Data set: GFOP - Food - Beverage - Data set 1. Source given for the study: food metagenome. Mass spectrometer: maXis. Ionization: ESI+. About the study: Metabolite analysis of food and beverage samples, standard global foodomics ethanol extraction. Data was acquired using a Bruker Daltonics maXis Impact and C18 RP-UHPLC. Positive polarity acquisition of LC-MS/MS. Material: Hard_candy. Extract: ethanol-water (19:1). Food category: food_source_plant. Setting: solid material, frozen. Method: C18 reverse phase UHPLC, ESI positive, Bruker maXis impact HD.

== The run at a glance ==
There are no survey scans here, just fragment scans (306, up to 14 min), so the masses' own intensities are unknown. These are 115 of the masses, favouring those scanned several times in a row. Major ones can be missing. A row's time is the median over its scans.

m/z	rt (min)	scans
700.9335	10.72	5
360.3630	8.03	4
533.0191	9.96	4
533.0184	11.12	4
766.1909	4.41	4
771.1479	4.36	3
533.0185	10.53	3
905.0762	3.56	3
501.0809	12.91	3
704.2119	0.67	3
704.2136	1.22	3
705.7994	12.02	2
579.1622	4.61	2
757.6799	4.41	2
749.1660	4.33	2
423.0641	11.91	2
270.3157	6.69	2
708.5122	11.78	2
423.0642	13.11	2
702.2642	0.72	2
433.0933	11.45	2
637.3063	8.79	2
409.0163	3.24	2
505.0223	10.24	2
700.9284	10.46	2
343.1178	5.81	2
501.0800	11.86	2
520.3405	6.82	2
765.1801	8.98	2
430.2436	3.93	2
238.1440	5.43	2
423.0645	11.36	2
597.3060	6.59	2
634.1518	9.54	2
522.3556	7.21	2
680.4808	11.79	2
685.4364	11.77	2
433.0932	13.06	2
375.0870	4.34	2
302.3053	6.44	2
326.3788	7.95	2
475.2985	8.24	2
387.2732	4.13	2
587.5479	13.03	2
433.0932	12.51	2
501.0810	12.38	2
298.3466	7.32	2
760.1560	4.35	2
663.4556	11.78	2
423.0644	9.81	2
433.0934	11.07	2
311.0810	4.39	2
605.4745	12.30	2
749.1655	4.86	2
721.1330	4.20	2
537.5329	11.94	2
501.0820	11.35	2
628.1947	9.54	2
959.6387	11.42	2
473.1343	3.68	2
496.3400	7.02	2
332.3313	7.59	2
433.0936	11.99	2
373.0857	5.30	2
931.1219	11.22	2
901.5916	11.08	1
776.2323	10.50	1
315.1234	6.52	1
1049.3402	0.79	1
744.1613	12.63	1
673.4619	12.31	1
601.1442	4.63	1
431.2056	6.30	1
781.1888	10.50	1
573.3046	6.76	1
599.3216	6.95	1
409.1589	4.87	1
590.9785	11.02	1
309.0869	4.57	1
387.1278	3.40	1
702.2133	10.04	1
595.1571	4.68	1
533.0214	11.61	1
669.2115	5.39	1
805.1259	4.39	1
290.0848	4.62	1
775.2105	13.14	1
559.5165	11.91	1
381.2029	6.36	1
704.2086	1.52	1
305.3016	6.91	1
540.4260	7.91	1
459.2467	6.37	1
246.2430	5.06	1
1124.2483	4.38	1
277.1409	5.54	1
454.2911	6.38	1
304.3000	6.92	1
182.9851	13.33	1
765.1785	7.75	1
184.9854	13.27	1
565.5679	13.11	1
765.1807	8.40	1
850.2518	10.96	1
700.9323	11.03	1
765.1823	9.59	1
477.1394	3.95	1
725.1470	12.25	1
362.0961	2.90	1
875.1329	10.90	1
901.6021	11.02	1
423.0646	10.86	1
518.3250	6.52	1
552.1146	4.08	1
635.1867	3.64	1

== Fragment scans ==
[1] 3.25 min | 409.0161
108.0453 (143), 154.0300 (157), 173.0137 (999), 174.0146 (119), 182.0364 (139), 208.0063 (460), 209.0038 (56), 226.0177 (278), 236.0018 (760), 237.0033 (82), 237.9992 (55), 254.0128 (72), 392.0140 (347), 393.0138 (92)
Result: Tentative: Food Yellow 3 free acid (C16H12N2O7S2, [M+H]+), O=S(=O)(O)c1ccc(N=Nc2c(O)ccc3cc(S(=O)(=O)O)ccc23)cc1, or a close isomer.
Peak formulas, by exact mass: 108.0453: C6H6NO+; 173.0137: C6H7NO3S+•; 208.0063: C9H6NO3S+; 236.0018: C10H6NO4S+ (C6H7NO3S lost); 392.0140: C16H12N2O6S2+•

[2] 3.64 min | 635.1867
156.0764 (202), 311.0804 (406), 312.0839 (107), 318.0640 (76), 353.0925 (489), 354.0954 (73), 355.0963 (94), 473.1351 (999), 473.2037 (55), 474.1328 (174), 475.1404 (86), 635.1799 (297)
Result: [M+H]+ of C24H34N4O14S; probably COc1cc(NS(=O)(=O)c2ccc(NC3OC(CO)C(OC4OC(CO)C(O)C(O)C4O)C(O)C3O)cc2)nc(OC)n1 or a near isomer.
Peak formulas, by exact mass: 156.0764: C6H10N3O2+; 318.0640: C12H16NO7S+; 473.1351: C18H25N4O9S+ (C6H10O5 lost); 474.1328: C22H24N3O7S+; 635.1799: C24H35N4O14S+ precursor

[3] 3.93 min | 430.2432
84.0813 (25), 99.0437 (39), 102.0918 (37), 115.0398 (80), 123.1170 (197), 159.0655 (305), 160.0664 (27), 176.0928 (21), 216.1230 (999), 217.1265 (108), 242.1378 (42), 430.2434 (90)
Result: [M+H]+ of C21H35NO8, probably COC(=O)CCC(=O)OCCN1C(C)(C)CC(OC(=O)CCC(=O)OC)CC1(C)C. Likely class: Carboxylic acids and derivatives.
Possible structures for C21H35NO8 [M+H]+ (probability): 0.78 COC(=O)CCC(=O)OCCN1C(C)(C)CC(OC(=O)CCC(=O)OC)CC1(C)C; 0.22 none of these
Peak formulas, by exact mass: 115.0398: C5H7O3+ (*C(=O)CCC(=O)OC); 123.1170: C9H15+; 159.0655: C7H11O4+ (*CCOC(=O)CCC(=O)OC); 216.1230: C10H18NO4+; 242.1378: C12H20NO4+ (C9H16O4 lost); 430.2434: C21H36NO8+ precursor

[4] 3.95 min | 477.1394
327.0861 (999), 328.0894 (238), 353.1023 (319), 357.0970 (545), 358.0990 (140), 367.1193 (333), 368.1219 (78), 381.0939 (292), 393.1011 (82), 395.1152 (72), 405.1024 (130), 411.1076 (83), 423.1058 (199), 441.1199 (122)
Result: [M+H]+ of C23H24O11; probably COc1cc(-c2cc(=O)c3c(O)c(C4OC(CO)C(O)C(O)C4O)c(OC)cc3o2)ccc1O or a near isomer.
Peak formulas, by exact mass: 327.0861: C18H15O6+ (C5H10O5 lost); 353.1023: C20H17O6+ (C3H8O5 lost); 357.0970: C19H17O7+ (C4H8O4 lost); 367.1193: C21H19O6+ (C2H6O5 lost); 411.1076: C22H19O8+; 423.1058: C23H19O8+ (3 H2O lost); 441.1199: C23H21O9+ (2 H2O lost)

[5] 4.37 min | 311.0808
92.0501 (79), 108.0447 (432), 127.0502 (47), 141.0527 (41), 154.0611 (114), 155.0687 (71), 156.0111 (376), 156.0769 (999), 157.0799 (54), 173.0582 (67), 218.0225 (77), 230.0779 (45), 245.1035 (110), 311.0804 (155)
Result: [M+H]+ of C12H14N4O4S, probably Sulfadimethoxine, COc1cc(NS(=O)(=O)c2ccc(N)cc2)nc(OC)n1. Likely class: Benzene and substituted derivatives.
Possible structures for C12H14N4O4S [M+H]+ (probability): 0.79 Sulfadimethoxine, COc1cc(NS(=O)(=O)c2ccc(N)cc2)nc(OC)n1; 0.09 sulphamoprine, COc1cc(OC)nc(NS(=O)(=O)c2ccc(N)cc2)n1; 0.05 Sulfadoxine, COc1ncnc(NS(=O)(=O)c2ccc(N)cc2)c1OC; 0.07 none of these
Peak formulas, by exact mass: 92.0501: C6H6N+ (*c1ccc(N)cc1); 108.0447: C6H6NO+; 127.0502: C5H7N2O2+ (C7H8N2O2S lost); 154.0611: C6H8N3O2+ (*Nc1cc(OC)nc(OC)n1); 156.0111: C6H6NO2S+ (*S(=O)(=O)c1ccc(N)cc1); 156.0769: C6H10N3O2+ (*Nc1cc(OC)nc(OC)n1); 218.0225: C6H8N3O4S+ (*S(=O)(=O)Nc1cc(OC)nc(OC)n1); 245.1035: C12H13N4O2+ (H2O2S lost); 311.0804: C12H15N4O4S+ precursor

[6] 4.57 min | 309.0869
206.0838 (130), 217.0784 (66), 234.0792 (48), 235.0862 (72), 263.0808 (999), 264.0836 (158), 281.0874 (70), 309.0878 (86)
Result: [M+H]+ of C17H12N2O4, probably Flazin, O=C(O)c1cc2c([nH]c3ccccc32)c(-c2ccc(CO)o2)n1. Likely class: Harmala alkaloids.
Possible structures for C17H12N2O4 [M+H]+ (probability): 0.81 Flazin, O=C(O)c1cc2c([nH]c3ccccc32)c(-c2ccc(CO)o2)n1; 0.19 none of these
Peak formulas, by exact mass: 206.0838: C14H10N2+•; 235.0862: C15H11N2O+ (C2H2O3 lost); 263.0808: C16H11N2O2+ (CH2O2 lost); 309.0878: C17H13N2O4+ precursor

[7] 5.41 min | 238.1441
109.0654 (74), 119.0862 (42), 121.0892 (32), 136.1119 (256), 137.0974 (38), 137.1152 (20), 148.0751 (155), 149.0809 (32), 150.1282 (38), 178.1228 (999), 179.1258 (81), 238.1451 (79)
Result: Likely formula C13H19NO3 ([M+H]+, ion C13H20NO3+).
Peak formulas, by exact mass: 109.0654: C7H9O+ (C6H11NO2 lost); 119.0862: C9H11+ (C4H9NO3 lost); 136.1119: C9H14N+ (C4H6O3 lost); 148.0751: C9H10NO+ (C4H10O2 lost); 178.1228: C11H16NO+ (C2H4O2 lost); 238.1451: C13H20NO3+ precursor

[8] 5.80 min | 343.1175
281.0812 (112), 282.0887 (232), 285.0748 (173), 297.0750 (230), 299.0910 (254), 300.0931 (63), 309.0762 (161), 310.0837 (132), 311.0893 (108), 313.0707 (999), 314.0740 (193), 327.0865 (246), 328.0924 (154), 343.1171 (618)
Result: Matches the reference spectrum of Scutellarein tetramethyl ether. Formula C19H18O6, ion [M+H]+, structure COc1ccc(-c2cc(=O)c3c(OC)c(OC)c(OC)cc3o2)cc1.
Peak formulas, by exact mass: 281.0812: C17H13O4+ (C2H6O2 lost); 282.0887: C17H14O4+•; 285.0748: C16H13O5+ (C3H6O lost); 297.0750: C17H13O5+ (C2H6O lost); 299.0910: C17H15O5+ (C2H4O lost); 309.0762: C18H13O5+; 310.0837: C18H14O5+•; 313.0707: C17H13O6+ (C2H6 lost); 327.0865: C18H15O6+ (CH4 lost); 343.1171: C19H19O6+ precursor

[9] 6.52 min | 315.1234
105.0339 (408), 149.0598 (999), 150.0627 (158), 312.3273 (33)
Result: [M+H]+ of C18H18O5; best candidate, uncertain: Diethylene glycol dibenzoate, O=C(OCCOCCOC(=O)c1ccccc1)c1ccccc1.
Possible structures for C18H18O5 [M+H]+ (probability): 0.69 Diethylene glycol dibenzoate, O=C(OCCOCCOC(=O)c1ccccc1)c1ccccc1; 0.31 none of these
Peak formulas, by exact mass: 105.0339: C7H5O+; 149.0598: C9H9O2+ (C9H10O3 lost)

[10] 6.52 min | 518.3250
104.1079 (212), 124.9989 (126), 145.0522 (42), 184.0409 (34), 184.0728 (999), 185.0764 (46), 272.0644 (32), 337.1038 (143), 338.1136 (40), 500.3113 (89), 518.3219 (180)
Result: LPC 18:3, C26H48NO7P, [M+H]+; lysophosphatidylcholine by its class-specific fragments. The chain is known only by its carbons and double bonds.
Peak formulas, by exact mass: 104.1079: C5H14NO+; 184.0728: C5H15NO4P+; 500.3113: C26H47NO6P+ (H2O lost); 518.3219: C26H49NO7P+ precursor

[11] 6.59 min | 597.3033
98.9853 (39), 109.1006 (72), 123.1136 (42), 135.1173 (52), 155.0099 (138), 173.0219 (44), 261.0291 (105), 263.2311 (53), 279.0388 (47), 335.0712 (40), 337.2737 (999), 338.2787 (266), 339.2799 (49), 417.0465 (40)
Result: A weak lead: LPI 18:2, C27H49O12P, [M+H]+.
Peak formulas, by exact mass: 109.1006: C8H13+; 135.1173: C10H15+; 155.0099: C3H8O5P+; 173.0219: C3H10O6P+; 337.2737: C21H37O3+

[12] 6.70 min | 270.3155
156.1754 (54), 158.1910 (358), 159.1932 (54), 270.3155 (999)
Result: [M]+ of C18H40N, probably Dimethyldioctylammonium, CCCCCCCC[N+](C)(C)CCCCCCCC.
Possible structures for C18H40N [M]+ (probability): 0.83 Dimethyldioctylammonium, CCCCCCCC[N+](C)(C)CCCCCCCC; 0.17 none of these
Peak formulas, by exact mass: 156.1754: C10H22N+ (C8H18 lost); 158.1910: C10H24N+ (C8H16 lost); 270.3155: C18H40N+ precursor

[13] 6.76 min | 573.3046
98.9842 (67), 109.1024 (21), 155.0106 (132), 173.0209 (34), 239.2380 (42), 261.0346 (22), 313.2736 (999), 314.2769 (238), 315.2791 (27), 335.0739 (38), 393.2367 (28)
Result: Likely the lipid LPI 16:0 (C25H49O12P, [M+H]+).
Peak formulas, by exact mass: 98.9842: H4O4P+; 155.0106: C3H8O5P+; 239.2380: C16H31O+; 313.2736: C19H37O3+

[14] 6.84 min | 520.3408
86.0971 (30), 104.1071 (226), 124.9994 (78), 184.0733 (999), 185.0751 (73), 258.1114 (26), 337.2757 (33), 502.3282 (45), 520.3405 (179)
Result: Level 3: LPC 18:2 | C26H50NO7P | [M+H]+.
Peak formulas, by exact mass: 104.1071: C5H14NO+; 124.9994: C2H6O4P+; 184.0733: C5H15NO4P+; 502.3282: C26H49NO6P+ (H2O lost); 520.3405: C26H51NO7P+ precursor

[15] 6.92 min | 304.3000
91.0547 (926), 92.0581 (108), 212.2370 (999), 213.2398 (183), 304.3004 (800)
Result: Benzododecinium, CCCCCCCCCCCC[N+](C)(C)Cc1ccccc1 or a close isomer (C21H38N, [M]+). Likely class: Benzene and substituted derivatives.
Peak formulas, by exact mass: 91.0547: C7H7+; 212.2370: C14H30N+ (C7H8 lost); 304.3004: C21H38N+ precursor

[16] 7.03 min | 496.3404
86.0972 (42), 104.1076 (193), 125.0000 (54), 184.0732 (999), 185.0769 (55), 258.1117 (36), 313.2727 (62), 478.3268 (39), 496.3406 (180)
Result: [M+H]+ of LPC 16:0, C24H50NO7P (rule-based lipid annotation).
Peak formulas, by exact mass: 86.0972: C5H12N+; 104.1076: C5H14NO+; 125.0000: C2H6O4P+; 184.0732: C5H15NO4P+; 313.2727: C19H37O3+ (C5H14NO4P lost); 496.3406: C24H51NO7P+ precursor

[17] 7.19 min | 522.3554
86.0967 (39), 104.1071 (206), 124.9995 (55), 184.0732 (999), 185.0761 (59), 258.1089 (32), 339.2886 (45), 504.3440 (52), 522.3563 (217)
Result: Level 3: LPC 18:1 | C26H52NO7P | [M+H]+. Double-bond position and branching are not determined.
Peak formulas, by exact mass: 104.1071: C5H14NO+; 124.9995: C2H6O4P+; 184.0732: C5H15NO4P+; 339.2886: C21H39O3+ (C5H14NO4P lost); 504.3440: C26H51NO6P+ (H2O lost); 522.3563: C26H53NO7P+ precursor

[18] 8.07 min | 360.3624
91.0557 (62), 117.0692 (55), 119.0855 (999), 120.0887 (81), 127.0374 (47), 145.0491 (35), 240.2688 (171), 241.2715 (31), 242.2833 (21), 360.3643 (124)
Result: [M]+ of C25H46N; a weak lead is (4-ethylphenyl)methyl-dimethyl-tetradecylazanium, CCCCCCCCCCCCCC[N+](C)(C)Cc1ccc(CC)cc1 or something close to it. Likely class: Benzene and substituted derivatives.
Peak formulas, by exact mass: 117.0692: C9H9+; 119.0855: C9H11+; 240.2688: C16H34N+ (C9H12 lost); 360.3643: C25H46N+ precursor

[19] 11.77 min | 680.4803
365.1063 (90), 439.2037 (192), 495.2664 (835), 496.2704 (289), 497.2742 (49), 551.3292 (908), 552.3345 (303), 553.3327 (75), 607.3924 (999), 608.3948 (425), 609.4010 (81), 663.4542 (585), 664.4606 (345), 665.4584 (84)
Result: [M+NH4]+ of C42H63O4P, probably Tris(2,4-di-tert-butylphenyl)phosphate, CC(C)(C)c1ccc(OP(=O)(Oc2ccc(C(C)(C)C)cc2C(C)(C)C)Oc2ccc(C(C)(C)C)cc2C(C)(C)C)c(C(C)(C)C)c1. Likely class: Organic phosphoric acids and derivatives.
Possible structures for C42H63O4P [M+NH4]+ (probability): 0.80 Tris(2,4-di-tert-butylphenyl)phosphate, CC(C)(C)c1ccc(OP(=O)(Oc2ccc(C(C)(C)C)cc2C(C)(C)C)Oc2ccc(C(C)(C)C)cc2C(C)(C)C)c(C(C)(C)C)c1; 0.20 none of these
Peak formulas, by exact mass: 439.2037: C26H32O4P+; 495.2664: C30H40O4P+ (C12H27N lost); 551.3292: C34H48O4P+ (C8H19N lost); 607.3924: C38H56O4P+ (C4H11N lost); 663.4542: C42H64O4P+ (NH3 lost); 664.4606: C42H65O4P+•

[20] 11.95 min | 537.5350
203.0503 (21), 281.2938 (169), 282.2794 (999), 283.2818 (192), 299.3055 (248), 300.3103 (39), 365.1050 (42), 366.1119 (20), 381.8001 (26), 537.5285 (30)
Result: [M+H]+ of C34H68N2O2; a weak lead is N-[2-(hexadecanoylamino)ethyl]hexadecanamide, CCCCCCCCCCCCCCCC(=O)NCCNC(=O)CCCCCCCCCCCCCCC or something close to it. Likely class: Fatty Acyls.
Peak formulas, by exact mass: 282.2794: C18H36NO+; 299.3055: C18H39N2O+

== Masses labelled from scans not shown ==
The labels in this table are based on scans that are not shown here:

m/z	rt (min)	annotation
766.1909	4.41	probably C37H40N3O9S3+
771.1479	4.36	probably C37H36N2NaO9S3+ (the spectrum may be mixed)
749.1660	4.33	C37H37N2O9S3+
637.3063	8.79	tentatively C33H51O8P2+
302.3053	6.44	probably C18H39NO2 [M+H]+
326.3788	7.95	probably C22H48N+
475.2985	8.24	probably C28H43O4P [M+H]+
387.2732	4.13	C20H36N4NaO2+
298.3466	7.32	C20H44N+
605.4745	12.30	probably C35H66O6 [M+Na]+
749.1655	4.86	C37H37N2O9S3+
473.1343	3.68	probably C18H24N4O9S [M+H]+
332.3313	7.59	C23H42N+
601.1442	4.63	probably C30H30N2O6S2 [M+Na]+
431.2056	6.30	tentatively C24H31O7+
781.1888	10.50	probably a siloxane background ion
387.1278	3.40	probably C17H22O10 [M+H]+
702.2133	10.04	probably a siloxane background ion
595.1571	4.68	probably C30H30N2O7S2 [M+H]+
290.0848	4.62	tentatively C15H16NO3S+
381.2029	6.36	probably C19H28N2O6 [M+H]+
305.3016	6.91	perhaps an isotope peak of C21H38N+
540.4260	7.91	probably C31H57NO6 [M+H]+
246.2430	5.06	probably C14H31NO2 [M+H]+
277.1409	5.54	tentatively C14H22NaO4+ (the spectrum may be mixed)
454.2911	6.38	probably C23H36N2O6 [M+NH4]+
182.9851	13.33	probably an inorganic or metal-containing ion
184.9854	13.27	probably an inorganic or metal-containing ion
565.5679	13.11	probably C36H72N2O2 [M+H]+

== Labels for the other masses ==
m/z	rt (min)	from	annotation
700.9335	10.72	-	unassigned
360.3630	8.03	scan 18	tentatively (4-ethylphenyl)methyl-dimethyl-tetradecylazanium or an isomer, C25H46N [M]+, usually a lab contaminant
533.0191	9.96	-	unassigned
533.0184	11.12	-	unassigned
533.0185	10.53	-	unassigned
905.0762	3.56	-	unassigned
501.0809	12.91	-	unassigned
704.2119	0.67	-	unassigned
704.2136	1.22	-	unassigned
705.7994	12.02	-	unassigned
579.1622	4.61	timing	probably [M+H]+ of the molecule that gives 601.1442 (C30H30N2O6S2)
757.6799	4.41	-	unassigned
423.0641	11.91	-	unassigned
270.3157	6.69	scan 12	likely Dimethyldioctylammonium, C18H40N [M]+, usually a lab contaminant
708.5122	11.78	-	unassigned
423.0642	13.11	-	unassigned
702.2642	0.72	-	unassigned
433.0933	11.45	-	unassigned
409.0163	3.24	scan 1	tentatively Food Yellow 3 free acid or an isomer, C16H12N2O7S2 [M+H]+
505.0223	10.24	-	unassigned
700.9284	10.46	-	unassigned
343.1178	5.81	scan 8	putatively Scutellarein tetramethyl ether, C19H18O6 [M+H]+
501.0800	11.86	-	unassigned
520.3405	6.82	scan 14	LPC 18:2, C26H50NO7P [M+H]+
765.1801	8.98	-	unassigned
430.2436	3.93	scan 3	likely COC(=O)CCC(=O)OCCN1C(C)(C)CC(OC(=O)CCC(=O)OC)CC1(C)C, C21H35NO8 [M+H]+, usually a lab contaminant
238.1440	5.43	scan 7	probably C13H19NO3 [M+H]+
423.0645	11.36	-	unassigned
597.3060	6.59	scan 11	tentatively LPI 18:2, C27H49O12P [M+H]+
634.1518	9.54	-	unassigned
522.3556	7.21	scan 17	LPC 18:1, C26H52NO7P [M+H]+
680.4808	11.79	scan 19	likely Tris(2,4-di-tert-butylphenyl)phosphate, C42H63O4P [M+NH4]+, usually a lab contaminant
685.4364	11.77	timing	probably [M+Na]+ of the molecule that gives 680.4808 (likely Tris(2,4-di-tert-butylphenyl)phosphate), usually a lab contaminant
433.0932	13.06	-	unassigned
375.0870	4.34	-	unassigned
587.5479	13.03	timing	probably [M+Na]+ of the molecule that gives 565.5679 (C36H72N2O2)
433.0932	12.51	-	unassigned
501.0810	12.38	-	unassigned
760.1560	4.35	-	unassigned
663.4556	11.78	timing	probably [M+H]+ of the molecule that gives 680.4808 (likely Tris(2,4-di-tert-butylphenyl)phosphate), usually a lab contaminant
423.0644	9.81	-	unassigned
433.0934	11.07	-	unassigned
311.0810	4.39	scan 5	likely Sulfadimethoxine, C12H14N4O4S [M+H]+, often an added standard
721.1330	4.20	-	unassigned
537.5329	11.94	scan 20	tentatively N-[2-(hexadecanoylamino)ethyl]hexadecanamide or an isomer, C34H68N2O2 [M+H]+, usually a lab contaminant
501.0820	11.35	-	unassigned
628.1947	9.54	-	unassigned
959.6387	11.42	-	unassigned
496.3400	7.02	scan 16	LPC 16:0, C24H50NO7P [M+H]+
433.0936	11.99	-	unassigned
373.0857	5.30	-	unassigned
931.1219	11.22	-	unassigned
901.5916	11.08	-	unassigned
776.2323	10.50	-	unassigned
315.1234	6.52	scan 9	tentatively Diethylene glycol dibenzoate, C18H18O5 [M+H]+, usually a lab contaminant
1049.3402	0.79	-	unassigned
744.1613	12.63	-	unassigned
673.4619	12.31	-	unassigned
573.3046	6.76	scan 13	likely LPI 16:0, C25H49O12P [M+H]+
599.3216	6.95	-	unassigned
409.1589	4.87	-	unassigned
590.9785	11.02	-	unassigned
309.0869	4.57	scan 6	likely Flazin, C17H12N2O4 [M+H]+
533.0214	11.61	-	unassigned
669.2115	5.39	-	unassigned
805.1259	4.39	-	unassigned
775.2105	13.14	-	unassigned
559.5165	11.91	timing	probably [M+Na]+ of the molecule that gives 537.5329 (tentatively N-[2-(hexadecanoylamino)ethyl]hexadecanamide or an isomer), usually a lab contaminant
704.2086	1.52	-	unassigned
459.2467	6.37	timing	probably [M+Na]+ of the molecule that gives 454.2911 (C23H36N2O6)
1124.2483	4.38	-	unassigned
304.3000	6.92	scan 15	Benzododecinium or an isomer, C21H38N [M]+, usually a lab contaminant
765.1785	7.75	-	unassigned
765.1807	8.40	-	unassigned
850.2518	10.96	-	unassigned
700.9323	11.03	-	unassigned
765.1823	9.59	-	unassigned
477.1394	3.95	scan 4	likely COc1cc(-c2cc(=O)c3c(O)c(C4OC(CO)C(O)C(O)C4O)c(OC)cc3o2)ccc1O or an isomer, C23H24O11 [M+H]+
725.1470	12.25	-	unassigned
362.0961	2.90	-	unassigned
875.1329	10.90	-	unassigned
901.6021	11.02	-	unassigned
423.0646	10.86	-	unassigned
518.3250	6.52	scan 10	LPC 18:3, C26H48NO7P [M+H]+
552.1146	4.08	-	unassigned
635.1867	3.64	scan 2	likely COc1cc(NS(=O)(=O)c2ccc(NC3OC(CO)C(OC4OC(CO)C(O)C(O)C4O)C(O)C3O)cc2)nc(OC)n1 or an isomer, C24H34N4O14S [M+H]+

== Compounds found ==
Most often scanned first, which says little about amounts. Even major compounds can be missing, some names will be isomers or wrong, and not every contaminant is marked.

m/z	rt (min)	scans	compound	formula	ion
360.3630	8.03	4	tentatively (4-ethylphenyl)methyl-dimethyl-tetradecylazanium or an isomer, usually a lab contaminant	C25H46N	[M]+
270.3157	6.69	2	likely Dimethyldioctylammonium, usually a lab contaminant	C18H40N	[M]+
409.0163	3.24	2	tentatively Food Yellow 3 free acid or an isomer	C16H12N2O7S2	[M+H]+
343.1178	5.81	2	putatively Scutellarein tetramethyl ether	C19H18O6	[M+H]+
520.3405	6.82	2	LPC 18:2	C26H50NO7P	[M+H]+
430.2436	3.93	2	likely COC(=O)CCC(=O)OCCN1C(C)(C)CC(OC(=O)CCC(=O)OC)CC1(C)C, usually a lab contaminant	C21H35NO8	[M+H]+
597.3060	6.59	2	tentatively LPI 18:2	C27H49O12P	[M+H]+
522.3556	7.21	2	LPC 18:1	C26H52NO7P	[M+H]+
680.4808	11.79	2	likely Tris(2,4-di-tert-butylphenyl)phosphate, usually a lab contaminant	C42H63O4P	[M+NH4]+
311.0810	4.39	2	likely Sulfadimethoxine, often an added standard	C12H14N4O4S	[M+H]+
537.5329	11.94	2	tentatively N-[2-(hexadecanoylamino)ethyl]hexadecanamide or an isomer, usually a lab contaminant	C34H68N2O2	[M+H]+
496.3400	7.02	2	LPC 16:0	C24H50NO7P	[M+H]+
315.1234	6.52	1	tentatively Diethylene glycol dibenzoate, usually a lab contaminant	C18H18O5	[M+H]+
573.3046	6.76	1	likely LPI 16:0	C25H49O12P	[M+H]+
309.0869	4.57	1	likely Flazin	C17H12N2O4	[M+H]+
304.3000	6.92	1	Benzododecinium or an isomer, usually a lab contaminant	C21H38N	[M]+
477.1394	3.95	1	likely COc1cc(-c2cc(=O)c3c(O)c(C4OC(CO)C(O)C(O)C4O)c(OC)cc3o2)ccc1O or an isomer	C23H24O11	[M+H]+
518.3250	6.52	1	LPC 18:3	C26H48NO7P	[M+H]+
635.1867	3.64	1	likely COc1cc(NS(=O)(=O)c2ccc(NC3OC(CO)C(OC4OC(CO)C(O)C(O)C4O)C(O)C3O)cc2)nc(OC)n1 or an isomer	C24H34N4O14S	[M+H]+